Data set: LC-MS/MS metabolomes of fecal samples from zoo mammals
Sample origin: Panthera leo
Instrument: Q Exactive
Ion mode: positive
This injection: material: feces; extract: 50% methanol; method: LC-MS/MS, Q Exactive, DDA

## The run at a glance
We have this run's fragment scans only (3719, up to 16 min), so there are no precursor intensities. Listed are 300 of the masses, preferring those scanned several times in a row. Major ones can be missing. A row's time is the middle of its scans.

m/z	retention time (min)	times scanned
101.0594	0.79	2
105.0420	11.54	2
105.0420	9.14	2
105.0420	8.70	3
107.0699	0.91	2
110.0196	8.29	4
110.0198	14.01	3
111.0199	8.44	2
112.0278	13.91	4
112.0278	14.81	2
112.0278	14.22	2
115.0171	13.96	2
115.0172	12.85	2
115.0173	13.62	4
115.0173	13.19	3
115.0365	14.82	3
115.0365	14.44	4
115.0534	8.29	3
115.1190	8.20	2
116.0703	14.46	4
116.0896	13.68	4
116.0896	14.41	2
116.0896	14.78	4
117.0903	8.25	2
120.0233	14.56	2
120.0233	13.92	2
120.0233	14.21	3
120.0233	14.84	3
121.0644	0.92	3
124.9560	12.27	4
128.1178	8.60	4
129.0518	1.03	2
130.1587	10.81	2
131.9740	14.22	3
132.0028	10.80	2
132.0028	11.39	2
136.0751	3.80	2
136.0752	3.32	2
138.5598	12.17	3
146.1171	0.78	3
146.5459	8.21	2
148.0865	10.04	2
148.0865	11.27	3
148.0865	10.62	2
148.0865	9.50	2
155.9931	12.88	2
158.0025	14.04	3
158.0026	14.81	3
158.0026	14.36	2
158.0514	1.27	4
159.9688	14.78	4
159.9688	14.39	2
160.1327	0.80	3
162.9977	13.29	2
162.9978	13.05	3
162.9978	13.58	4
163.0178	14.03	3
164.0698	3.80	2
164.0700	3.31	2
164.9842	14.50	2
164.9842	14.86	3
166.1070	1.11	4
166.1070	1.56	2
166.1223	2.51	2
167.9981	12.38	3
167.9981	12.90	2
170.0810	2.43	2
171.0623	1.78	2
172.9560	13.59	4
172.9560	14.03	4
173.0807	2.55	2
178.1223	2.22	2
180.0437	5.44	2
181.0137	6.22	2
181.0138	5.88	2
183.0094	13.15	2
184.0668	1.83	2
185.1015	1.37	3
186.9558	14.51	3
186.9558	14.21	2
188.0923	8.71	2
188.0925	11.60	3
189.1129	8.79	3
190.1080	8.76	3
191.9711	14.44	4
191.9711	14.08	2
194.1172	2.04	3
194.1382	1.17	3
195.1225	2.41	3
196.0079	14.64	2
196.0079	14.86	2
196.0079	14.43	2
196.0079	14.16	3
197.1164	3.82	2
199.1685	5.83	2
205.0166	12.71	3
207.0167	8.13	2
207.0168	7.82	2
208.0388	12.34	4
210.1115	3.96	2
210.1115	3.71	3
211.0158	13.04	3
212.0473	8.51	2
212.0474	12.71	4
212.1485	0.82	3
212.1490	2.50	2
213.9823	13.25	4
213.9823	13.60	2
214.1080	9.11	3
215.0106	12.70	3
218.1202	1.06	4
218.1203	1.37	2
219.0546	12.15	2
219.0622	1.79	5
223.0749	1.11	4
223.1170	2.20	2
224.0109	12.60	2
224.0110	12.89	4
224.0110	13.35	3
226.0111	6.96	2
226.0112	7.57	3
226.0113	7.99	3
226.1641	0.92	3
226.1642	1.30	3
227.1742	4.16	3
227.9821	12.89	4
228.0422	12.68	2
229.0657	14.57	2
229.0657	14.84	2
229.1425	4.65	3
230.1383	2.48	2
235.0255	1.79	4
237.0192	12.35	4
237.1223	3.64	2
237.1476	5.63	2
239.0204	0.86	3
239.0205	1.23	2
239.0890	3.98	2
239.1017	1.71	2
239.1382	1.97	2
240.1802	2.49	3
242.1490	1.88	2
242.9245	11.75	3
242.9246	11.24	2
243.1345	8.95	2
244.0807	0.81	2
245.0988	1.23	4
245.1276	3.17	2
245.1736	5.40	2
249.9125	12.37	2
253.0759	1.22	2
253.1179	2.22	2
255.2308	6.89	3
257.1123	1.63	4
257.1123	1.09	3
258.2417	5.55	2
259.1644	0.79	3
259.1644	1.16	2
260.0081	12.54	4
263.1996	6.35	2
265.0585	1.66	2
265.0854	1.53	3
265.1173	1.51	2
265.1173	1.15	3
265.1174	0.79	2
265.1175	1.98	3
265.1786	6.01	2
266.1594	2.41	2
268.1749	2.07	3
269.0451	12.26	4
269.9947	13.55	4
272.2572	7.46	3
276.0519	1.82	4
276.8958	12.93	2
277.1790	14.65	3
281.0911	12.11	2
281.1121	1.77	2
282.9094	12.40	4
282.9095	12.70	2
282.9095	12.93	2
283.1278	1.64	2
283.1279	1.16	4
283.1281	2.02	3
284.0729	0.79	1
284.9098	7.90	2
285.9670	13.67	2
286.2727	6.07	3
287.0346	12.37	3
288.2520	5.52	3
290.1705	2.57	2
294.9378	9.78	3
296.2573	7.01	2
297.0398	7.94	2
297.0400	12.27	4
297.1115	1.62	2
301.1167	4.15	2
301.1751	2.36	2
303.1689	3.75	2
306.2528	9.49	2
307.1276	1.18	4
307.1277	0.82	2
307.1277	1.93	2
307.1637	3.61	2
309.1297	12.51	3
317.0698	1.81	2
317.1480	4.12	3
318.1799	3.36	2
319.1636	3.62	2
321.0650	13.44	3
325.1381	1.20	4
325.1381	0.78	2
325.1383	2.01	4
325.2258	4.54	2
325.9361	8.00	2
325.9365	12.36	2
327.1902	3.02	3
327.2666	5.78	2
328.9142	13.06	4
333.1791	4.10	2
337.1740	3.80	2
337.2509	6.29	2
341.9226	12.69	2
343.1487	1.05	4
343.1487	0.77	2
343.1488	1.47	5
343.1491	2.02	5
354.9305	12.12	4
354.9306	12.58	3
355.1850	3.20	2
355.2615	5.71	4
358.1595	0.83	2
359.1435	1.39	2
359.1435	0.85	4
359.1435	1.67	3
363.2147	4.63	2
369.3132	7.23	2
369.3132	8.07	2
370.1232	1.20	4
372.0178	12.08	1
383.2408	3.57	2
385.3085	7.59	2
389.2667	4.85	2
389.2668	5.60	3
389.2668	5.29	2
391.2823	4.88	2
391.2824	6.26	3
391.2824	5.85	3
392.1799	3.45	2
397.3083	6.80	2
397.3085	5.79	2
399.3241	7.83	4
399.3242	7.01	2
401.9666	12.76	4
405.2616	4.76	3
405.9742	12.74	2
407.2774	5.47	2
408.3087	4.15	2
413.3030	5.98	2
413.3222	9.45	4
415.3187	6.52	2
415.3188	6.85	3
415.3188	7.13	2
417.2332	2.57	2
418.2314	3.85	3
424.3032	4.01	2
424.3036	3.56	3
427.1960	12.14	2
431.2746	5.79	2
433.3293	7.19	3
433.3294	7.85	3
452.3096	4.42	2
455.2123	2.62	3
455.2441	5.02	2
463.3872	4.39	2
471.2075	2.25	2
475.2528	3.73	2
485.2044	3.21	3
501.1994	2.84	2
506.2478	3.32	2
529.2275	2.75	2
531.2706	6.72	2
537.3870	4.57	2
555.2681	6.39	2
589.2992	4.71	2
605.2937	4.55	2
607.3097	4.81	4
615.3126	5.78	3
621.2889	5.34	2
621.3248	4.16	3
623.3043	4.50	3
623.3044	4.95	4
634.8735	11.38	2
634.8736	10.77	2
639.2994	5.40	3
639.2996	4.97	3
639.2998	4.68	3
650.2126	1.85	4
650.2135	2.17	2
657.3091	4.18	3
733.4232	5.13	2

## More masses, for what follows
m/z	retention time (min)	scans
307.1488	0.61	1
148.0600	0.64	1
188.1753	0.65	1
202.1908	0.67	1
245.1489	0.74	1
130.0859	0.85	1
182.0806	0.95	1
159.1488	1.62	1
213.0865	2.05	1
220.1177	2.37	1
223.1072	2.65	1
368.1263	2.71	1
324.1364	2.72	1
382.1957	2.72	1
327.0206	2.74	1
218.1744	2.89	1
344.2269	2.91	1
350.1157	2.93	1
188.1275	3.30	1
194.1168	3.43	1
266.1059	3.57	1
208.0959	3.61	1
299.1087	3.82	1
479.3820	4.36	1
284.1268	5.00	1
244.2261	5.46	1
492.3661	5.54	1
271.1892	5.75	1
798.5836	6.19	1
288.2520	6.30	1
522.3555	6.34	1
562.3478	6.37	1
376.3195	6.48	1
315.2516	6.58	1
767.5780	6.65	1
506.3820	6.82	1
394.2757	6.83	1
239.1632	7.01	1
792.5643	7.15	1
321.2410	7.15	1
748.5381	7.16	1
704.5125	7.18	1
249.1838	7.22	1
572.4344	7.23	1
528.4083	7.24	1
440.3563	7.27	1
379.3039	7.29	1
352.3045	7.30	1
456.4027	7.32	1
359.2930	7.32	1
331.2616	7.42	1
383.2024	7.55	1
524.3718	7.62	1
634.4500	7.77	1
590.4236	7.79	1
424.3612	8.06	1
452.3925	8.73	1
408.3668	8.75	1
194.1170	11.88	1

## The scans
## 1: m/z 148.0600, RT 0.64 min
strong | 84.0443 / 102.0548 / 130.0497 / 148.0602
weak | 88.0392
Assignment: [M+H]+ of glutamic acid (C5H9NO4); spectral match. NC(CCC(=O)O)C(=O)O.
Peak formulas, by exact mass: 84.0443 C4H6NO+ (loss of CH2O2 + H2O); 102.0548 C4H8NO2+ (loss of CH2O2); 130.0497 C5H8NO3+ (loss of H2O); 148.0602 precursor

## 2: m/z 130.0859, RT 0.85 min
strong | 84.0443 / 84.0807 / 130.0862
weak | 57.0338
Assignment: [M+H]+ of Pipecolic acid (C6H11NO2); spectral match. O=C(O)C1CCCCN1 The spectrum does not separate it from cycloleucine (NC1(C(=O)O)CCCC1).
Peak formulas, by exact mass: 84.0443 C4H6NO+ (loss of C2H6O); 84.0807 C5H10N+ (loss of CH2O2); 130.0862 precursor

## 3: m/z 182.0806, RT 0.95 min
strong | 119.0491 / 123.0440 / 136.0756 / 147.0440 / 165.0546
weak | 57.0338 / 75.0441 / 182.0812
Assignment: [M+H]+ of Tyrosine (C9H11NO3); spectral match. NC(Cc1ccc(O)cc1)C(=O)O.
Peak formulas, by exact mass: 119.0491 C8H7O+ (loss of CH5NO2); 123.0440 C7H7O2+ (loss of C2H5NO); 136.0756 C8H10NO+ (loss of CH2O2); 147.0440 C9H7O2+ (loss of H2O + NH3); 165.0546 C9H9O3+ (loss of NH3); 182.0812 precursor

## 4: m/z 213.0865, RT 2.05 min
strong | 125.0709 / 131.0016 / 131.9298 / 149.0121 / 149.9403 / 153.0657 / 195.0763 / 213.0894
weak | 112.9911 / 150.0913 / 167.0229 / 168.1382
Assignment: Tentatively O=C(O)CC1NC(=O)C2CCCN2C1=O or a related isomer (C9H12N2O4, [M+H]+). (p = 0.53).
Peak formulas, by exact mass: 125.0709 C6H9N2O+ (loss of C3H4O3); 153.0657 C7H9N2O2+ (loss of C2H4O2); 195.0763 C9H11N2O3+ (loss of H2O); 213.0894 precursor

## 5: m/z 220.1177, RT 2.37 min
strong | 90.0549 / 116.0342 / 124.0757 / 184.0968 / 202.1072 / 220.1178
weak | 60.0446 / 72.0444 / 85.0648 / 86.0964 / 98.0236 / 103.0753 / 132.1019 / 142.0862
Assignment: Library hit: pantothenic acid; C9H17NO5; [M+H]+; CC(C)(CO)C(O)C(=O)NCCC(=O)O.
Peak formulas, by exact mass: 72.0444 C3H6NO+; 85.0648 C5H9O+; 86.0964 C5H12N+; 90.0549 C3H8NO2+; 98.0236 C4H4NO2+; 103.0753 C5H11O2+ from *C(O)C(C)(C)CO; 116.0342 C4H6NO3+ from *C(=O)NCCC(=O)O; 124.0757 C7H10NO+; 142.0862 C7H12NO2+ (loss of C2H6O3); 184.0968 C9H14NO3+ (loss of 2 H2O); 202.1072 C9H16NO4+ (loss of H2O); 220.1178 precursor

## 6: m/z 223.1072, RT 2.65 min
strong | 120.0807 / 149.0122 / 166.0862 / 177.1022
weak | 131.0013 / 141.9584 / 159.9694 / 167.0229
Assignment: [M+H]+ of C11H14N2O3: Glycyl-phenylalanine, NCC(=O)NC(Cc1ccccc1)C(=O)O, or an isomer much like it. (p = 0.91).
Peak formulas, by exact mass: 120.0807 C8H10N+; 166.0862 C9H12NO2+ (loss of C2H3NO); 177.1022 C10H13N2O+ (loss of CH2O2)

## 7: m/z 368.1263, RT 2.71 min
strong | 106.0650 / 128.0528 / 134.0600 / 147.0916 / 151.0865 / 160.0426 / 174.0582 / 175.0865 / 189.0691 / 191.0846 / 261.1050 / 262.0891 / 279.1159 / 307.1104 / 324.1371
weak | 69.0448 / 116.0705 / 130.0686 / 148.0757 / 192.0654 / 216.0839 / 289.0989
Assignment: Tentatively CC1(C)SC(C(NC(=O)C(N)c2ccccc2)C(=O)O)NC1C(=O)O or a related isomer (C16H21N3O5S, [M+H]+). (p = 0.60). Likely class: Carboxylic acids and derivatives.
Peak formulas, by exact mass: 69.0448 C3H5N2+; 106.0650 C7H8N+; 116.0705 C5H10NO2+; 128.0528 C6H10NS+; 130.0686 C6H12NS+; 134.0600 C8H8NO+; 147.0916 C9H11N2+; 148.0757 C9H10NO+; 151.0865 C8H11N2O+; 160.0426 C6H10NO2S+; 174.0582 C7H12NO2S+; 175.0865 C10H11N2O+; 192.0654 C10H10NO3+; 216.0839 C13H14NS+; 261.1050 C14H17N2OS+; 262.0891 C14H16NO2S+; 279.1159 C14H19N2O2S+ (loss of C2H3NO3); 307.1104 C15H19N2O3S+ (loss of CH3NO2); 324.1371 C15H22N3O3S+ (loss of CO2)

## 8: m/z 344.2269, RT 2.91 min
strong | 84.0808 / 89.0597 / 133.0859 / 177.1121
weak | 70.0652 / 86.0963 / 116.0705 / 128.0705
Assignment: C14H30O8, seen as [M+NH4]+; assigned to heptaethylene glycol, OCCOCCOCCOCCOCCOCCOCCO. (p = 0.93).
Candidates for C14H30O8 [M+NH4]+, with the chance of each: 93% heptaethylene glycol, OCCOCCOCCOCCOCCOCCOCCO; 7% other
Peak formulas, by exact mass: 89.0597 C4H9O2+ from *CCOCCO; 133.0859 C6H13O3+ from *CCOCCOCCO; 177.1121 C8H17O4+ from *CCOCCOCCOCCO

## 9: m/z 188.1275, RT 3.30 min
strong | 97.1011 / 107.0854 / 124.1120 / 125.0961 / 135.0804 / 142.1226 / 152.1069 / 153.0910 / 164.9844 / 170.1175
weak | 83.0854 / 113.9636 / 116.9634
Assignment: [M+H]+ of C9H17NO3; best candidate, uncertain: 9-amino-9-oxononanoic acid, NC(=O)CCCCCCCC(=O)O. (p = 0.52).
Candidates for C9H17NO3 [M+H]+, with the chance of each: 52% 9-amino-9-oxononanoic acid, NC(=O)CCCCCCCC(=O)O; 7% 8-amino-7-oxononanoic acid, CC(N)C(=O)CCCCCC(=O)O; 5% 8-amino-2-methyl-8-oxooctanoic acid, CC(CCCCCC(N)=O)C(=O)O; 36% other
Peak formulas, by exact mass: 83.0854 C6H11+; 97.1011 C7H13+ (loss of C2H5NO3); 107.0854 C8H11+; 124.1120 C8H14N+ (loss of CH2O2 + H2O); 125.0961 C8H13O+ (loss of CH5NO2); 135.0804 C9H11O+ (loss of 2 H2O + NH3); 142.1226 C8H16NO+ (loss of CH2O2); 152.1069 C9H14NO+ (loss of 2 H2O); 153.0910 C9H13O2+ (loss of H2O + NH3); 170.1175 C9H16NO2+ (loss of H2O)

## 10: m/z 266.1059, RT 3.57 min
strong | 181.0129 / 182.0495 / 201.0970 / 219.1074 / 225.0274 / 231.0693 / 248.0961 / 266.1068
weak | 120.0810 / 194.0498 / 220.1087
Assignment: Likely CSc1nc(NCC=C(C)CO)c2[nH]cnc2n1 (C11H15N5OS, [M+H]+). (p = 0.75).
Candidates for C11H15N5OS [M+H]+, with the chance of each: 75% CSc1nc(NCC=C(C)CO)c2[nH]cnc2n1; 25% other
Peak formulas, by exact mass: 120.0810 C8H10N+; 182.0495 C6H8N5S+ from *Nc1nc(SC)nc2nc[nH]c12; 194.0498 C7H8N5S+ from *CNc1nc(SC)nc2nc[nH]c12; 231.0693 C11H11N4S+ (loss of H2O + NH3); 248.0961 C11H14N5S+ (loss of H2O); 266.1068 precursor

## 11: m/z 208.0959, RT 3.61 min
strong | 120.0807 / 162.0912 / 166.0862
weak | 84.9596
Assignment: [M+H]+, C11H13NO3, CC(=O)NC(Cc1ccccc1)C(=O)O, N-acetylphenylalanine [level 2].
Peak formulas, by exact mass: 120.0807 C8H10N+ phenylalanine immonium; 162.0912 C10H12NO+ (loss of CH2O2); 166.0862 C9H12NO2+ (loss of C2H2O)

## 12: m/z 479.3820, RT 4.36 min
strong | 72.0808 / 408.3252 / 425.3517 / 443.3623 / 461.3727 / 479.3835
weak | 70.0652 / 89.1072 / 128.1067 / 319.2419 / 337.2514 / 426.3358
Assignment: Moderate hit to Putrescine-CA, C(C)(CCC(=O)NCCCCN)C1CCC2C3C(O)CC4CC(O)CCC4(C)C3CC(O)C12C; C28H50N2O4 as [M+H]+. The formula is firmer than the structure.
Peak formulas, by exact mass: 72.0808 C4H10N+; 89.1072 C4H13N2+; 128.1067 C7H14NO+; 408.3252 C28H42NO+; 425.3517 C28H45N2O+ (loss of 3 H2O); 426.3358 C28H44NO2+ (loss of 2 H2O + NH3); 443.3623 C28H47N2O2+ (loss of 2 H2O); 461.3727 C28H49N2O3+ (loss of H2O); 479.3835 precursor

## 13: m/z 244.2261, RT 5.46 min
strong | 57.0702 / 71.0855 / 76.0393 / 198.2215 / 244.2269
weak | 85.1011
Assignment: C14H29NO2, [M+H]+, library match (level 2). SMILES C(CCCCCCCC)CCCNCC(=O)O The spectrum does not place double bonds or branches.
Peak formulas, by exact mass: 57.0702 C4H9+; 71.0855 C5H11+; 76.0393 C2H6NO2+; 85.1011 C6H13+; 198.2215 C13H28N+ (loss of CH2O2); 244.2269 precursor

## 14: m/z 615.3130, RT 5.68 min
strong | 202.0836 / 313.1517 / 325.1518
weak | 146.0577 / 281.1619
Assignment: Likely Urobilinogen, CCC1=C(C)C(Cc2[nH]c(Cc3[nH]c(CC4NC(=O)C(C)=C4CC)c(C)c3CCC(=O)O)c(CCC(=O)O)c2C)NC1=O (C33H44N4O6, [M+Na]+). (p = 0.74).
Candidates for C33H44N4O6 [M+Na]+, with the chance of each: 74% Urobilinogen, CCC1=C(C)C(Cc2[nH]c(Cc3[nH]c(CC4NC(=O)C(C)=C4CC)c(C)c3CCC(=O)O)c(CCC(=O)O)c2C)NC1=O; 8% CCC1=C(C)C(Cc2[nH]c(Cc3[nH]c(CC4NC(=O)C(CC)=C4C)c(C)c3CCC(=O)O)c(CCC(=O)O)c2C)NC1=O; 18% other
Peak formulas, by exact mass: 146.0577 C7H9NNaO+; 202.0836 C10H13NNaO2+; 281.1619 C16H22N2NaO+; 313.1517 C16H22N2NaO3+; 325.1518 C17H22N2NaO3+

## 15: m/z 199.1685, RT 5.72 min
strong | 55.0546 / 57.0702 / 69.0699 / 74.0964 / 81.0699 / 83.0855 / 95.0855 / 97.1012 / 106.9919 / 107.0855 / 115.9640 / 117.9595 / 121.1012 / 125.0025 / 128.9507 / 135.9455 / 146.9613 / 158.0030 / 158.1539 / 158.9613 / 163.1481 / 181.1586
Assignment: Tentatively 5-Dodecanolide, CCCCCCCC1CCCC(=O)O1 or a related isomer (C12H22O2, [M+H]+). (p = 0.62).
Candidates for C12H22O2 [M+H]+, with the chance of each: 35% 5-Dodecanolide, CCCCCCCC1CCCC(=O)O1; 14% 7-Hexyloxepan-2-one, CCCCCCC1CCCCC(=O)O1; 8% gamma-Dodecalactone, CCCCCCCCC1CCC(=O)O1; 43% other
Peak formulas, by exact mass: 55.0546 C4H7+; 57.0702 C4H9+; 69.0699 C5H9+; 81.0699 C6H9+; 83.0855 C6H11+; 95.0855 C7H11+; 97.1012 C7H13+; 107.0855 C8H11+; 121.1012 C9H13+; 163.1481 C12H19+ (loss of 2 H2O); 181.1586 C12H21O+ (loss of H2O)

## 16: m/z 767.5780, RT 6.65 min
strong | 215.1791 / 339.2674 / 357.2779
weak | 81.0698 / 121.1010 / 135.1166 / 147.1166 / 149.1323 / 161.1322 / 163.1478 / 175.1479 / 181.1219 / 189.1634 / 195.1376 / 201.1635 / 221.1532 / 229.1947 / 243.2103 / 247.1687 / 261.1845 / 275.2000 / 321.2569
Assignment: Tentatively CC(CCC(=O)OC1CCC2(C)C(CCC3C2CC(O)C2(C)C(C(C)CCC(=O)O)CCC32)C1)C1CCC2C3CCC4CC(O)CCC4(C)C3CC(O)C12C or a related isomer (C48H78O7, [M+H]+). (p = 0.51).
Peak formulas, by exact mass: 81.0698 C6H9+; 121.1010 C9H13+; 135.1166 C10H15+; 147.1166 C11H15+; 149.1323 C11H17+; 161.1322 C12H17+; 163.1478 C12H19+; 175.1479 C13H19+; 181.1219 C11H17O2+; 189.1634 C14H21+; 195.1376 C12H19O2+; 201.1635 C15H21+; 215.1791 C16H23+; 221.1532 C14H21O2+; 229.1947 C17H25+; 243.2103 C18H27+; 247.1687 C16H23O2+; 261.1845 C17H25O2+; 275.2000 C18H27O2+; 321.2569 C24H33+; 339.2674 C24H35O+; 357.2779 C24H37O2+

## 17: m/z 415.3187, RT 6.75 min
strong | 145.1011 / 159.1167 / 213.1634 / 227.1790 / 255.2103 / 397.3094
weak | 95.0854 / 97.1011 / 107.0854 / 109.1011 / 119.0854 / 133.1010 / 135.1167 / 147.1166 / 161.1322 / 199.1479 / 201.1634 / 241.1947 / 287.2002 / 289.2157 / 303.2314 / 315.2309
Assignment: Level 2: trihydroxycholestanoic acid | C27H46O5 | [M+H-2H2O]+ | CC(CCCC(C)C1CCC2C3C(O)CC4CC(O)CCC4(C)C3CC(O)C12C)C(=O)O.
Peak formulas, by exact mass: 95.0854 C7H11+; 107.0854 C8H11+; 109.1011 C8H13+; 119.0854 C9H11+; 133.1010 C10H13+; 135.1167 C10H15+; 145.1011 C11H13+; 147.1166 C11H15+; 159.1167 C12H15+; 161.1322 C12H17+; 199.1479 C15H19+; 201.1634 C15H21+; 213.1634 C16H21+; 227.1790 C17H23+; 241.1947 C18H25+; 255.2103 C19H27+; 287.2002 C19H27O2+; 289.2157 C19H29O2+; 303.2314 C20H31O2+; 315.2309 C21H31O2+; 397.3094 C27H41O2+ (loss of H2O)

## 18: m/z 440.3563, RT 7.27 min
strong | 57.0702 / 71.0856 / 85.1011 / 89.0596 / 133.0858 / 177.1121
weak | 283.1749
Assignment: Tentatively CCCCCCCCCCOCCOCCOCCOCCOCCOCCO or a related isomer (C22H46O7, [M+NH4]+). (p = 0.63). Likely class: Organooxygen compounds.
Peak formulas, by exact mass: 57.0702 C4H9+; 71.0856 C5H11+; 85.1011 C6H13+; 89.0596 C4H9O2+; 133.0858 C6H13O3+; 177.1121 C8H17O4+; 283.1749 C12H27O7+

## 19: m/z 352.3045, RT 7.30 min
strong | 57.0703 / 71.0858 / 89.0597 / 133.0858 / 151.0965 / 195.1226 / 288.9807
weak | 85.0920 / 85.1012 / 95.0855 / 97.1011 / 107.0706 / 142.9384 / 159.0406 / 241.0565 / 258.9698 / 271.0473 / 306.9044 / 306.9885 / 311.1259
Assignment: Tentatively 2-[2-[2-(2-decoxyethoxy)ethoxy]ethoxy]ethanol, CCCCCCCCCCOCCOCCOCCOCCO or a related isomer (C18H38O5, [M+NH4]+). (p = 0.55). Likely class: Organooxygen compounds.
Peak formulas, by exact mass: 57.0703 C4H9+; 71.0858 C5H11+; 85.1012 C6H13+; 95.0855 C7H11+; 97.1011 C7H13+; 107.0706 C4H11O3+; 151.0965 C6H15O4+; 195.1226 C8H19O5+

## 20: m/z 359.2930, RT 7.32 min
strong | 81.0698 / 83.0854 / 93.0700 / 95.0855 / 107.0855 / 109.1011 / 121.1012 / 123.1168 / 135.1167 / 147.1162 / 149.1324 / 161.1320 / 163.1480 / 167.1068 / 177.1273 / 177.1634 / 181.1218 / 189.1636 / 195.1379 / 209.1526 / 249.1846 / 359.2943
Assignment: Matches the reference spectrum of Lithocholic acid. Formula C24H40O3, ion [M+H-H2O]+, structure CC(CCC(=O)O)C1CCC2C3CCC4CC(O)CCC4(C)C3CCC12C. No standard was run, so an isomer is possible.
Peak formulas, by exact mass: 81.0698 C6H9+; 83.0854 C6H11+; 93.0700 C7H9+; 95.0855 C7H11+; 107.0855 C8H11+; 109.1011 C8H13+; 121.1012 C9H13+; 123.1168 C9H15+; 135.1167 C10H15+; 147.1162 C11H15+; 149.1324 C11H17+; 161.1320 C12H17+; 163.1480 C12H19+; 167.1068 C10H15O2+; 177.1273 C12H17O+; 177.1634 C13H21+; 181.1218 C11H17O2+; 189.1636 C14H21+; 195.1379 C12H19O2+; 209.1526 C13H21O2+; 249.1846 C16H25O2+; 359.2943 precursor

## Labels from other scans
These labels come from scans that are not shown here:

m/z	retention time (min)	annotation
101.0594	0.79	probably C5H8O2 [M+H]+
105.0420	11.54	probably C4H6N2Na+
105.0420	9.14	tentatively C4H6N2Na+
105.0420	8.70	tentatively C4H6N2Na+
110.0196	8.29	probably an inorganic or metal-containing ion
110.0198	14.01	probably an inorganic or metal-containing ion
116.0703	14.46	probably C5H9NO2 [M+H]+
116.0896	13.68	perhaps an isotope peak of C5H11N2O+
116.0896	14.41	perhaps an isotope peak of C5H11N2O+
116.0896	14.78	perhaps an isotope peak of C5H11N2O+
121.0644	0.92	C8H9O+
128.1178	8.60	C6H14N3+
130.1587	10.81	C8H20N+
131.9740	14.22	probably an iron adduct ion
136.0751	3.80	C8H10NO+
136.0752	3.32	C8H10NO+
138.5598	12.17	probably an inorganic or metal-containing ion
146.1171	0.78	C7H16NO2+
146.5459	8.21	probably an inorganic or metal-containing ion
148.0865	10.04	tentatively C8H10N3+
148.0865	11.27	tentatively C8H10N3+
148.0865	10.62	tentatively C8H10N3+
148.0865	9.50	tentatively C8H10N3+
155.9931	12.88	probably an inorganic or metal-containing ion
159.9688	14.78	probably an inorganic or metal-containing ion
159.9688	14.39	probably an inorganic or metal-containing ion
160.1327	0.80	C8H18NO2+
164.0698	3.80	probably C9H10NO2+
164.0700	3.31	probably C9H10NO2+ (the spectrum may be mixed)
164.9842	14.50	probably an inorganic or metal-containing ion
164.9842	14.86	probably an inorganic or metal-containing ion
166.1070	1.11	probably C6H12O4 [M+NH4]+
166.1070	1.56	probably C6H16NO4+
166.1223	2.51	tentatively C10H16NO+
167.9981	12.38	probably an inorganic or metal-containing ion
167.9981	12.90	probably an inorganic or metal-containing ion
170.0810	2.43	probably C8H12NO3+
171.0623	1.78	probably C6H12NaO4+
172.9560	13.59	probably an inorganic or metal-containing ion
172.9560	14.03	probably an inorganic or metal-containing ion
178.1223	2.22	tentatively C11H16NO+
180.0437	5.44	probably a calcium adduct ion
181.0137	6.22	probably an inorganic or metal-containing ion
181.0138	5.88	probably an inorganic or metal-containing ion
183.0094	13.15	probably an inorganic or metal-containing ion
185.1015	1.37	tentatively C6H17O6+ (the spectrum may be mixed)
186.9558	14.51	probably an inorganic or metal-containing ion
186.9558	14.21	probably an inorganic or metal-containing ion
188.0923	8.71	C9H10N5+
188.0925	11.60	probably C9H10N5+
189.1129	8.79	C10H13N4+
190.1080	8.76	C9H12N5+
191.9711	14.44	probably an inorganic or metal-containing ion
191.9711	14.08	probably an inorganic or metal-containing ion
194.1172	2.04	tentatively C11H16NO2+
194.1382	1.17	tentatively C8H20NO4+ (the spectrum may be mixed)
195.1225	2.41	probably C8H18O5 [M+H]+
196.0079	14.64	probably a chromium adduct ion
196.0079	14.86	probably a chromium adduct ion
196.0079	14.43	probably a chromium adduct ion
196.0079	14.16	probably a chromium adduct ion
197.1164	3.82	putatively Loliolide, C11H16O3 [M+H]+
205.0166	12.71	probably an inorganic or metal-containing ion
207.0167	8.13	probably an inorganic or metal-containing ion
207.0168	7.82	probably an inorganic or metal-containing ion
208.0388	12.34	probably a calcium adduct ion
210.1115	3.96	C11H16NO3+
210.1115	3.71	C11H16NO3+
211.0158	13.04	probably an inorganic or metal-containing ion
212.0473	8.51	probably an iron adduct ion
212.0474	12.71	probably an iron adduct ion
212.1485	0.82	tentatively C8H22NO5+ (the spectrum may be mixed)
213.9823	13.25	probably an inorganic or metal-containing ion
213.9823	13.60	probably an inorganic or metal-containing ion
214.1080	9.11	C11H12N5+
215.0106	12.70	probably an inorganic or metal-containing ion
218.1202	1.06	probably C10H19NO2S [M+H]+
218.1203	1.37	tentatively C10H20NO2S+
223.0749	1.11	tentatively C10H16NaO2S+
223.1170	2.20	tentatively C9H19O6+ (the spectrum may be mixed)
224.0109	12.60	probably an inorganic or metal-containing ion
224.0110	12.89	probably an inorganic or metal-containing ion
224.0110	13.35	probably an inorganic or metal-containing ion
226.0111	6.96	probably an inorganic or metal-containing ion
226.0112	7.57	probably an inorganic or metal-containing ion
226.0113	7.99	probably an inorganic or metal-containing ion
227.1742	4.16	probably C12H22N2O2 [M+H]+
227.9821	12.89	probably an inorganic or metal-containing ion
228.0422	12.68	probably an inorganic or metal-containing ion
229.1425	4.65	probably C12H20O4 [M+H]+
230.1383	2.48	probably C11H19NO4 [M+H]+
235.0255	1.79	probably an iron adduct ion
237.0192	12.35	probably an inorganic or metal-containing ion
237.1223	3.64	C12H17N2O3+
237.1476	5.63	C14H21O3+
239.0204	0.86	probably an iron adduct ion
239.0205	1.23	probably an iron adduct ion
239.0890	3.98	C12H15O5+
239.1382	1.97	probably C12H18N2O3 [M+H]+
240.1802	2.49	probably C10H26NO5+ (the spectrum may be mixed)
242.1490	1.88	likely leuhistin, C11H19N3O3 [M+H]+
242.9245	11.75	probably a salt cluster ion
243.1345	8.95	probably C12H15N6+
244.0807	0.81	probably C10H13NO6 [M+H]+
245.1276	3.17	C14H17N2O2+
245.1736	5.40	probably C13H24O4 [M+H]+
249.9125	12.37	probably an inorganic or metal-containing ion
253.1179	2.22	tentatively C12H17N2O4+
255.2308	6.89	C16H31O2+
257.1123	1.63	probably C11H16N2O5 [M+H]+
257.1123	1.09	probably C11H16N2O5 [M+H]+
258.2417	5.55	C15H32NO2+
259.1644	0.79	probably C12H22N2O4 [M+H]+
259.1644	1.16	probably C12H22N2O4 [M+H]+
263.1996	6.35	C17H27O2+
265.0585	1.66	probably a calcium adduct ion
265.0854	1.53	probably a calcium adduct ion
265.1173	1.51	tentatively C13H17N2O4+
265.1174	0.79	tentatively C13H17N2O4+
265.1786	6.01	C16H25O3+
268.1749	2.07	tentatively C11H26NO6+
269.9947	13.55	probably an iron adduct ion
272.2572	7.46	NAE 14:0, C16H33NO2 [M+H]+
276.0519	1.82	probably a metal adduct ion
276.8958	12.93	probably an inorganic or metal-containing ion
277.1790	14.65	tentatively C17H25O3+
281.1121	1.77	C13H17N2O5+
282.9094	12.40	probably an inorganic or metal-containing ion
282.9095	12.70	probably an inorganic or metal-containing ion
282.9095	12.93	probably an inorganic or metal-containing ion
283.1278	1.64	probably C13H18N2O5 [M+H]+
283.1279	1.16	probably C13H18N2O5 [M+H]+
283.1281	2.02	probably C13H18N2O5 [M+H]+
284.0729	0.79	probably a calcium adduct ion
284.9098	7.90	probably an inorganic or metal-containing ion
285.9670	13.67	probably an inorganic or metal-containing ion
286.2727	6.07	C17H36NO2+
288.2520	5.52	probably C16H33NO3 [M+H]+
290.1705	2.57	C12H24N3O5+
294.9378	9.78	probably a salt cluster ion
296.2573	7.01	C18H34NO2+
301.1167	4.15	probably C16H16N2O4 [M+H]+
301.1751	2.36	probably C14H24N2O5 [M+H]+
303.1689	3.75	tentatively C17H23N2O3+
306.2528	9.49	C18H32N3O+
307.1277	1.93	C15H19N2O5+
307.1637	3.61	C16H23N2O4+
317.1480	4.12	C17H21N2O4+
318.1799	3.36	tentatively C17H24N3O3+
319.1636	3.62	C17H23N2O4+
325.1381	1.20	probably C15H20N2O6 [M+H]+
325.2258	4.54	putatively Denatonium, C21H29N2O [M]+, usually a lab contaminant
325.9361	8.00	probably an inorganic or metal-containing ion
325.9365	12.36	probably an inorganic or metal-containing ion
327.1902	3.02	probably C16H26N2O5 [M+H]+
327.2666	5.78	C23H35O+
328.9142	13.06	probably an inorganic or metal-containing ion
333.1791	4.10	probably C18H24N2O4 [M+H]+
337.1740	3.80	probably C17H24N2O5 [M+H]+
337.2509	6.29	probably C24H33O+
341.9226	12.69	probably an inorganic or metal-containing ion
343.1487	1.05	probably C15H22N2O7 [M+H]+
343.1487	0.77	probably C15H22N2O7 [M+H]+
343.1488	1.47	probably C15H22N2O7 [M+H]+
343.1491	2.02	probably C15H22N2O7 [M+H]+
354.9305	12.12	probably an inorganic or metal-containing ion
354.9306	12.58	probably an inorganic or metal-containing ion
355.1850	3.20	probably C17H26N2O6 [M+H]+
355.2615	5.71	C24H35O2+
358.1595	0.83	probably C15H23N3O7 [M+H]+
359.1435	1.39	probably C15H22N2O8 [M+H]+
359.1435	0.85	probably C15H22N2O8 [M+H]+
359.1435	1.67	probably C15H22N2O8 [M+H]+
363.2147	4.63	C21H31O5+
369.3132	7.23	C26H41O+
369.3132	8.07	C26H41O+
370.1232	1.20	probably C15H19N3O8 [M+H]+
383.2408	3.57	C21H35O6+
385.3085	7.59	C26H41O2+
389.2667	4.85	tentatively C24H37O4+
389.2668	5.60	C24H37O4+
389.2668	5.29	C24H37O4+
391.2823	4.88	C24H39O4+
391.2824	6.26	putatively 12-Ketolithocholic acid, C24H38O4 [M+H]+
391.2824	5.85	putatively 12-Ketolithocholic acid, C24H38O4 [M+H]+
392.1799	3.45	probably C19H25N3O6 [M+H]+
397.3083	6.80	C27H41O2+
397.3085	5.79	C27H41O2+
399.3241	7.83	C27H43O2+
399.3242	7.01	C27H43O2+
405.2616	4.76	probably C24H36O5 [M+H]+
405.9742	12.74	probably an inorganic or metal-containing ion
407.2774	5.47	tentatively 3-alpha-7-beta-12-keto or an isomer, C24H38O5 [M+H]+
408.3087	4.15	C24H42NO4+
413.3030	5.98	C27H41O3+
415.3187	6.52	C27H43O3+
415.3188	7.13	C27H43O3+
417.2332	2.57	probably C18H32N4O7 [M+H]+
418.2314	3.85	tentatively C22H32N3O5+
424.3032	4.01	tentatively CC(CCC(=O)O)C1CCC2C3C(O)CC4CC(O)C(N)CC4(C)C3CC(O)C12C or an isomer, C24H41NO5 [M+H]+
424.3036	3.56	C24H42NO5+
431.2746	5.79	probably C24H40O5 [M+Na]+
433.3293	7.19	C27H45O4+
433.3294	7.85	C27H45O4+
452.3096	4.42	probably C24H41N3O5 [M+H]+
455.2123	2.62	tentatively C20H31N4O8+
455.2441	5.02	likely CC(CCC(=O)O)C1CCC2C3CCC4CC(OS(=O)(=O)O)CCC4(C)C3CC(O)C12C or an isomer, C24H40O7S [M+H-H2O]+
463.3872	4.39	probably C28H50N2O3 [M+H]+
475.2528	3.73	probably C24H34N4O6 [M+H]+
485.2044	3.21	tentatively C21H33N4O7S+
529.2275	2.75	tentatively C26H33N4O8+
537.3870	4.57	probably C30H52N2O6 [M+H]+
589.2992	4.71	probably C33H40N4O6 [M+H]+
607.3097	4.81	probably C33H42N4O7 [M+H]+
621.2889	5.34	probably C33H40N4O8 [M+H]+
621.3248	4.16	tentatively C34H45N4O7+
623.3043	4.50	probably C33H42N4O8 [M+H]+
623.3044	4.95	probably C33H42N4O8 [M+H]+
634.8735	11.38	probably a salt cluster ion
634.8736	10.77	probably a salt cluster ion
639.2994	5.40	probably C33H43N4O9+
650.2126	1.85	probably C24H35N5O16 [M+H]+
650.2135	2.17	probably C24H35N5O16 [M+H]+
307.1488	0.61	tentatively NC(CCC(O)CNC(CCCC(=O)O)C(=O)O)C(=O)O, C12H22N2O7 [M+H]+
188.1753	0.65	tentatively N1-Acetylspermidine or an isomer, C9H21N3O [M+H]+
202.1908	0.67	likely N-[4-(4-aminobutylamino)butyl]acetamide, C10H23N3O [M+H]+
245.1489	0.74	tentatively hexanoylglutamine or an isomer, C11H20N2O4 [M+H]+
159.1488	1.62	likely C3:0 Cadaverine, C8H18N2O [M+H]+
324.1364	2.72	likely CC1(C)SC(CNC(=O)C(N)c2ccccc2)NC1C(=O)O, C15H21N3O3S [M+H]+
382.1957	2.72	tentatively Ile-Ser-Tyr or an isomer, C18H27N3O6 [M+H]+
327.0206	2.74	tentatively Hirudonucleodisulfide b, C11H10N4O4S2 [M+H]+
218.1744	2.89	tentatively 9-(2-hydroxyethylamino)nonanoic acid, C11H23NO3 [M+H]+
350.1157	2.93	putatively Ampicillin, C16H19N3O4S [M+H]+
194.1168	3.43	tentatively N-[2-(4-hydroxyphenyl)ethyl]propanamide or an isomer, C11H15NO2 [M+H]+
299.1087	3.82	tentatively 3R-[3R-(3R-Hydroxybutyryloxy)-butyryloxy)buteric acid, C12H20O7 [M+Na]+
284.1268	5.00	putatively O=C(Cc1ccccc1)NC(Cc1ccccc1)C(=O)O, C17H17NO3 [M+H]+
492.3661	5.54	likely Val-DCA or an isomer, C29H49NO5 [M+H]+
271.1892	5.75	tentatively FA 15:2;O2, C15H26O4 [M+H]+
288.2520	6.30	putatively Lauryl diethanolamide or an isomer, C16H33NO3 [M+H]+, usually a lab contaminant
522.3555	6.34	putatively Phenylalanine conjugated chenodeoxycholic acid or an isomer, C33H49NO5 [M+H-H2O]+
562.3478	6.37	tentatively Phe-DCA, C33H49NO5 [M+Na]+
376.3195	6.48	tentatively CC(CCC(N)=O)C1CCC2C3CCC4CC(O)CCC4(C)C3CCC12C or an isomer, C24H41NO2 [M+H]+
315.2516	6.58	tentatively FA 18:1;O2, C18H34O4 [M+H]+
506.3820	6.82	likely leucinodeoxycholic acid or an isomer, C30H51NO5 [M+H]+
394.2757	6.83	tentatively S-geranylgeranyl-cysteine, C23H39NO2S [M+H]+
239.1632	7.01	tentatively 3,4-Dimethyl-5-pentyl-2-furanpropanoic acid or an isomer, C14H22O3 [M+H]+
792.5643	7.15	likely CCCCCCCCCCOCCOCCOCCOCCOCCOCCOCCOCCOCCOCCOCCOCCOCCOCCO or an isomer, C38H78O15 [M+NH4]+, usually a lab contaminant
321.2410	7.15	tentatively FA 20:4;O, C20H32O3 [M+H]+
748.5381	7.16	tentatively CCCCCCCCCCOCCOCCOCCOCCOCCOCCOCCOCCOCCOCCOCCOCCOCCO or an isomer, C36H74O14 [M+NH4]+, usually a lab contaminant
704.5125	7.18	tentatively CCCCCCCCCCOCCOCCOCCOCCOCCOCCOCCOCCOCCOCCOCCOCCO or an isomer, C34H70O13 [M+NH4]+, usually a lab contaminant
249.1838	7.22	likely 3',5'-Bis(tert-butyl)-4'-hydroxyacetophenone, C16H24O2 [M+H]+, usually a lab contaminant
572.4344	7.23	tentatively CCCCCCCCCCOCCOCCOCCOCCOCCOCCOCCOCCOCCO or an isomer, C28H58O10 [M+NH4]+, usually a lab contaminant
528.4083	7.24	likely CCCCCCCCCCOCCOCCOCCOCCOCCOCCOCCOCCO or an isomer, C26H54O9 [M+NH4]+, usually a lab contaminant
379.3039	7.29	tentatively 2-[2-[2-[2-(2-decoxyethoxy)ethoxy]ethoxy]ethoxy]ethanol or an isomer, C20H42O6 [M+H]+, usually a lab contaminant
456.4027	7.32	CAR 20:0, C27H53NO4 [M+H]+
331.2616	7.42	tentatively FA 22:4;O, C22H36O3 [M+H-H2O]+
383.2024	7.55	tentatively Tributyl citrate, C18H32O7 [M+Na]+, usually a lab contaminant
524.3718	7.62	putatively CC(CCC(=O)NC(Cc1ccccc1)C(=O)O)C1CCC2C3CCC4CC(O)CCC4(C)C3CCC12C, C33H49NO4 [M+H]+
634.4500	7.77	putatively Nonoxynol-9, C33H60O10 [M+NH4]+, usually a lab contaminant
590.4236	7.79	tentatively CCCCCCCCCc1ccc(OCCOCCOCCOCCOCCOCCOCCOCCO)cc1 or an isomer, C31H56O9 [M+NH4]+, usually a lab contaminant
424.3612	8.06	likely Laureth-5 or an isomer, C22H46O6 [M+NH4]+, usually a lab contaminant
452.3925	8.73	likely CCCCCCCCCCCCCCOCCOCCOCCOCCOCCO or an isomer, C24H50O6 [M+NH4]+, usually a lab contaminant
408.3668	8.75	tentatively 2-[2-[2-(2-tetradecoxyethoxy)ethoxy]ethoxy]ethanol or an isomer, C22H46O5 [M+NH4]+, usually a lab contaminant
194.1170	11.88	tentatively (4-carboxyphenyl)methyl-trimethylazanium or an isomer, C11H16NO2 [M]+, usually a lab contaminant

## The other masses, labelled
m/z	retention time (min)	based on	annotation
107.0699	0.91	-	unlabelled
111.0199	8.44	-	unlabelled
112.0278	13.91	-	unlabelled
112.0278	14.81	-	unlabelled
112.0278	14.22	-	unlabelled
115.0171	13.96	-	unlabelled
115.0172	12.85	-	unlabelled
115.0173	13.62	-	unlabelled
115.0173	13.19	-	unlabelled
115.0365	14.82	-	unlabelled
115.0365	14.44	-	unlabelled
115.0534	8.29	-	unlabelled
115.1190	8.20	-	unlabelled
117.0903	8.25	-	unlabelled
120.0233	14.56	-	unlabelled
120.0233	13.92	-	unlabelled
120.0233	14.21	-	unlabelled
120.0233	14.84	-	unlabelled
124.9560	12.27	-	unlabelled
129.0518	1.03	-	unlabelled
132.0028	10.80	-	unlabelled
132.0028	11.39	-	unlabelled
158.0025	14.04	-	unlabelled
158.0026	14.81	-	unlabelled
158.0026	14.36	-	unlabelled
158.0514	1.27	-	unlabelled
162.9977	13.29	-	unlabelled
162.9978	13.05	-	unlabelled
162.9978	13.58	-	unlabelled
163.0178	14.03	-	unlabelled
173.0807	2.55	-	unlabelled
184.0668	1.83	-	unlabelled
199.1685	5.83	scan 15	tentatively 5-Dodecanolide or an isomer, C12H22O2 [M+H]+
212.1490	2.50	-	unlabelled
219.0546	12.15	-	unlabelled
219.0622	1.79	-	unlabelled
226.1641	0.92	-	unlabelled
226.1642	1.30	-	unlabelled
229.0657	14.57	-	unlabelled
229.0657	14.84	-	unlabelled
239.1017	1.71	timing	probably [M+H-H2O]+ of the molecule that gives 257.1123 (C11H16N2O5)
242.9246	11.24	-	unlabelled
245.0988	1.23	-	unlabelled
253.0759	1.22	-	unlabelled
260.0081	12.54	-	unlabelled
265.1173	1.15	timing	probably [M+H-H2O]+ of the molecule that gives 283.1279 (C13H18N2O5)
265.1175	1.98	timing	probably [M+H-H2O]+ of the molecule that gives 283.1281 (C13H18N2O5)
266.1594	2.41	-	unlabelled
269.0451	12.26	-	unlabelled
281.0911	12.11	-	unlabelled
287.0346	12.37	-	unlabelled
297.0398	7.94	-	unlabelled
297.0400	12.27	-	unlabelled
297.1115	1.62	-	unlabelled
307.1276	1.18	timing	probably [M+H-H2O]+ of the molecule that gives 325.1381 (C15H20N2O6)
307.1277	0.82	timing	probably [M+H-2H2O]+ of the molecule that gives 343.1487 (C15H22N2O7)
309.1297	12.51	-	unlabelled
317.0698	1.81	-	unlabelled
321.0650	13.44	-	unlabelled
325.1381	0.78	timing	probably [M+H-H2O]+ of the molecule that gives 343.1487 (C15H22N2O7)
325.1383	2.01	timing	probably [M+H-H2O]+ of the molecule that gives 343.1491 (C15H22N2O7)
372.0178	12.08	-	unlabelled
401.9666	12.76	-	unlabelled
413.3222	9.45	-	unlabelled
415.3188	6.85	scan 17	putatively trihydroxycholestanoic acid, C27H46O5 [M+H-2H2O]+
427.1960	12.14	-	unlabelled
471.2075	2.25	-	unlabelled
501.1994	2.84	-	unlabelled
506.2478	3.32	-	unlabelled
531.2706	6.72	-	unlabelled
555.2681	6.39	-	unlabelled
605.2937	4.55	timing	probably [M+H-H2O]+ of the molecule that gives 623.3043 (C33H42N4O8)
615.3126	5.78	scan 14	likely Urobilinogen, C33H44N4O6 [M+Na]+
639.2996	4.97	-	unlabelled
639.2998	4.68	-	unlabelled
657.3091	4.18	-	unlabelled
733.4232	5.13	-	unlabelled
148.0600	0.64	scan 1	putatively glutamic acid, C5H9NO4 [M+H]+
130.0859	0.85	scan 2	putatively Pipecolic acid or an isomer, C6H11NO2 [M+H]+
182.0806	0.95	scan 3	putatively Tyrosine, C9H11NO3 [M+H]+
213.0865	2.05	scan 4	tentatively O=C(O)CC1NC(=O)C2CCCN2C1=O or an isomer, C9H12N2O4 [M+H]+
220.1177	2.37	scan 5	putatively pantothenic acid, C9H17NO5 [M+H]+
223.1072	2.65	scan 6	Glycyl-phenylalanine or an isomer, C11H14N2O3 [M+H]+
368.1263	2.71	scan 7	tentatively CC1(C)SC(C(NC(=O)C(N)c2ccccc2)C(=O)O)NC1C(=O)O or an isomer, C16H21N3O5S [M+H]+
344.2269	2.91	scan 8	heptaethylene glycol, C14H30O8 [M+NH4]+, usually a lab contaminant
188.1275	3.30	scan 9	tentatively 9-amino-9-oxononanoic acid, C9H17NO3 [M+H]+
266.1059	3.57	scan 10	likely CSc1nc(NCC=C(C)CO)c2[nH]cnc2n1, C11H15N5OS [M+H]+
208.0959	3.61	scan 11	putatively N-acetylphenylalanine, C11H13NO3 [M+H]+
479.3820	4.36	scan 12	tentatively Putrescine-CA or an isomer, C28H50N2O4 [M+H]+
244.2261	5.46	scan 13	putatively CCCCCCCCCCCCNCC(=O)O or an isomer, C14H29NO2 [M+H]+, usually a lab contaminant
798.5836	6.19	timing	probably [2M+NH4]+ of the molecule that gives 391.2824 (putatively 12-Ketolithocholic acid)
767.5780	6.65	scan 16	tentatively CC(CCC(=O)OC1CCC2(C)C(CCC3C2CC(O)C2(C)C(C(C)CCC(=O)O)CCC32)C1)C1CCC2C3CCC4CC(O)CCC4(C)C3CC(O)C12C or an isomer, C48H78O7 [M+H]+
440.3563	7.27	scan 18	tentatively CCCCCCCCCCOCCOCCOCCOCCOCCOCCO or an isomer, C22H46O7 [M+NH4]+, usually a lab contaminant
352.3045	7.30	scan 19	tentatively 2-[2-[2-(2-decoxyethoxy)ethoxy]ethoxy]ethanol or an isomer, C18H38O5 [M+NH4]+, usually a lab contaminant
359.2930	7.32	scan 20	putatively Lithocholic acid, C24H40O3 [M+H-H2O]+

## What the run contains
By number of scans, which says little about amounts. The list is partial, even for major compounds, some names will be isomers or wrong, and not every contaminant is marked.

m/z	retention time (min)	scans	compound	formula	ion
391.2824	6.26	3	putatively 12-Ketolithocholic acid	C24H38O4	[M+H]+
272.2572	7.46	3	NAE 14:0	C16H33NO2	[M+H]+
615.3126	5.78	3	likely Urobilinogen	C33H44N4O6	[M+Na]+
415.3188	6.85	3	putatively trihydroxycholestanoic acid	C27H46O5	[M+H-2H2O]+
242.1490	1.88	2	likely leuhistin	C11H19N3O3	[M+H]+
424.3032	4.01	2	tentatively CC(CCC(=O)O)C1CCC2C3C(O)CC4CC(O)C(N)CC4(C)C3CC(O)C12C or an isomer	C24H41NO5	[M+H]+
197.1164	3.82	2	putatively Loliolide	C11H16O3	[M+H]+
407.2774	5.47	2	tentatively 3-alpha-7-beta-12-keto or an isomer	C24H38O5	[M+H]+
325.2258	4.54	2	putatively Denatonium, usually a lab contaminant	C21H29N2O	[M]+
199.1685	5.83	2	tentatively 5-Dodecanolide or an isomer	C12H22O2	[M+H]+
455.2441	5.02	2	likely CC(CCC(=O)O)C1CCC2C3CCC4CC(OS(=O)(=O)O)CCC4(C)C3CC(O)C12C or an isomer	C24H40O7S	[M+H-H2O]+
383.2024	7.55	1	tentatively Tributyl citrate, usually a lab contaminant	C18H32O7	[M+Na]+
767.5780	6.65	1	tentatively CC(CCC(=O)OC1CCC2(C)C(CCC3C2CC(O)C2(C)C(C(C)CCC(=O)O)CCC32)C1)C1CCC2C3CCC4CC(O)CCC4(C)C3CC(O)C12C or an isomer	C48H78O7	[M+H]+
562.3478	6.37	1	tentatively Phe-DCA	C33H49NO5	[M+Na]+
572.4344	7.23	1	tentatively CCCCCCCCCCOCCOCCOCCOCCOCCOCCOCCOCCOCCO or an isomer, usually a lab contaminant	C28H58O10	[M+NH4]+
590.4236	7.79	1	tentatively CCCCCCCCCc1ccc(OCCOCCOCCOCCOCCOCCOCCOCCO)cc1 or an isomer, usually a lab contaminant	C31H56O9	[M+NH4]+
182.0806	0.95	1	putatively Tyrosine	C9H11NO3	[M+H]+
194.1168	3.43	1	tentatively N-[2-(4-hydroxyphenyl)ethyl]propanamide or an isomer	C11H15NO2	[M+H]+
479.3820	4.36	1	tentatively Putrescine-CA or an isomer	C28H50N2O4	[M+H]+
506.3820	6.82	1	likely leucinodeoxycholic acid or an isomer	C30H51NO5	[M+H]+
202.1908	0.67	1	likely N-[4-(4-aminobutylamino)butyl]acetamide	C10H23N3O	[M+H]+
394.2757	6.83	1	tentatively S-geranylgeranyl-cysteine	C23H39NO2S	[M+H]+
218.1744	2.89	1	tentatively 9-(2-hydroxyethylamino)nonanoic acid	C11H23NO3	[M+H]+
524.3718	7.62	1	putatively CC(CCC(=O)NC(Cc1ccccc1)C(=O)O)C1CCC2C3CCC4CC(O)CCC4(C)C3CCC12C	C33H49NO4	[M+H]+
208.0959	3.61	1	putatively N-acetylphenylalanine	C11H13NO3	[M+H]+
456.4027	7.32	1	CAR 20:0	C27H53NO4	[M+H]+
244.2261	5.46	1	putatively CCCCCCCCCCCCNCC(=O)O or an isomer, usually a lab contaminant	C14H29NO2	[M+H]+
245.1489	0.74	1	tentatively hexanoylglutamine or an isomer	C11H20N2O4	[M+H]+
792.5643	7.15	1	likely CCCCCCCCCCOCCOCCOCCOCCOCCOCCOCCOCCOCCOCCOCCOCCOCCOCCO or an isomer, usually a lab contaminant	C38H78O15	[M+NH4]+
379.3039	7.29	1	tentatively 2-[2-[2-[2-(2-decoxyethoxy)ethoxy]ethoxy]ethoxy]ethanol or an isomer, usually a lab contaminant	C20H42O6	[M+H]+
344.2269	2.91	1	heptaethylene glycol, usually a lab contaminant	C14H30O8	[M+NH4]+
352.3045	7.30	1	tentatively 2-[2-[2-(2-decoxyethoxy)ethoxy]ethoxy]ethanol or an isomer, usually a lab contaminant	C18H38O5	[M+NH4]+
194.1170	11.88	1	tentatively (4-carboxyphenyl)methyl-trimethylazanium or an isomer, usually a lab contaminant	C11H16NO2	[M]+
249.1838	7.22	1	likely 3',5'-Bis(tert-butyl)-4'-hydroxyacetophenone, usually a lab contaminant	C16H24O2	[M+H]+
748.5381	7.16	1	tentatively CCCCCCCCCCOCCOCCOCCOCCOCCOCCOCCOCCOCCOCCOCCOCCOCCO or an isomer, usually a lab contaminant	C36H74O14	[M+NH4]+
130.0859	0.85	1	putatively Pipecolic acid or an isomer	C6H11NO2	[M+H]+
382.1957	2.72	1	tentatively Ile-Ser-Tyr or an isomer	C18H27N3O6	[M+H]+
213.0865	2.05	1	tentatively O=C(O)CC1NC(=O)C2CCCN2C1=O or an isomer	C9H12N2O4	[M+H]+
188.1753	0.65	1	tentatively N1-Acetylspermidine or an isomer	C9H21N3O	[M+H]+
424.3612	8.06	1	likely Laureth-5 or an isomer, usually a lab contaminant	C22H46O6	[M+NH4]+
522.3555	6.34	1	putatively Phenylalanine conjugated chenodeoxycholic acid or an isomer	C33H49NO5	[M+H-H2O]+
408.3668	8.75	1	tentatively 2-[2-[2-(2-tetradecoxyethoxy)ethoxy]ethoxy]ethanol or an isomer, usually a lab contaminant	C22H46O5	[M+NH4]+
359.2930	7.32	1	putatively Lithocholic acid	C24H40O3	[M+H-H2O]+
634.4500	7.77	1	putatively Nonoxynol-9, usually a lab contaminant	C33H60O10	[M+NH4]+
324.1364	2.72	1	likely CC1(C)SC(CNC(=O)C(N)c2ccccc2)NC1C(=O)O	C15H21N3O3S	[M+H]+
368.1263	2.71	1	tentatively CC1(C)SC(C(NC(=O)C(N)c2ccccc2)C(=O)O)NC1C(=O)O or an isomer	C16H21N3O5S	[M+H]+
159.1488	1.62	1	likely C3:0 Cadaverine	C8H18N2O	[M+H]+
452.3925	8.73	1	likely CCCCCCCCCCCCCCOCCOCCOCCOCCOCCO or an isomer, usually a lab contaminant	C24H50O6	[M+NH4]+
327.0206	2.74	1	tentatively Hirudonucleodisulfide b	C11H10N4O4S2	[M+H]+
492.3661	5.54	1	likely Val-DCA or an isomer	C29H49NO5	[M+H]+
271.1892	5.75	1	tentatively FA 15:2;O2	C15H26O4	[M+H]+
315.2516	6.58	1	tentatively FA 18:1;O2	C18H34O4	[M+H]+
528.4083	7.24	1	likely CCCCCCCCCCOCCOCCOCCOCCOCCOCCOCCOCCO or an isomer, usually a lab contaminant	C26H54O9	[M+NH4]+
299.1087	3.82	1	tentatively 3R-[3R-(3R-Hydroxybutyryloxy)-butyryloxy)buteric acid	C12H20O7	[M+Na]+
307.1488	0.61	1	tentatively NC(CCC(O)CNC(CCCC(=O)O)C(=O)O)C(=O)O	C12H22N2O7	[M+H]+
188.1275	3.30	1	tentatively 9-amino-9-oxononanoic acid	C9H17NO3	[M+H]+
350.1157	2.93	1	putatively Ampicillin	C16H19N3O4S	[M+H]+
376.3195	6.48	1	tentatively CC(CCC(N)=O)C1CCC2C3CCC4CC(O)CCC4(C)C3CCC12C or an isomer	C24H41NO2	[M+H]+
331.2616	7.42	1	tentatively FA 22:4;O	C22H36O3	[M+H-H2O]+
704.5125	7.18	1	tentatively CCCCCCCCCCOCCOCCOCCOCCOCCOCCOCCOCCOCCOCCOCCOCCO or an isomer, usually a lab contaminant	C34H70O13	[M+NH4]+
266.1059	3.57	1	likely CSc1nc(NCC=C(C)CO)c2[nH]cnc2n1	C11H15N5OS	[M+H]+
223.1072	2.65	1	Glycyl-phenylalanine or an isomer	C11H14N2O3	[M+H]+
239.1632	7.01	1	tentatively 3,4-Dimethyl-5-pentyl-2-furanpropanoic acid or an isomer	C14H22O3	[M+H]+
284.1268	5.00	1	putatively O=C(Cc1ccccc1)NC(Cc1ccccc1)C(=O)O	C17H17NO3	[M+H]+
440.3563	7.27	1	tentatively CCCCCCCCCCOCCOCCOCCOCCOCCOCCO or an isomer, usually a lab contaminant	C22H46O7	[M+NH4]+
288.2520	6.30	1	putatively Lauryl diethanolamide or an isomer, usually a lab contaminant	C16H33NO3	[M+H]+
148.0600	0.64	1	putatively glutamic acid	C5H9NO4	[M+H]+
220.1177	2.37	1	putatively pantothenic acid	C9H17NO5	[M+H]+
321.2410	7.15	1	tentatively FA 20:4;O	C20H32O3	[M+H]+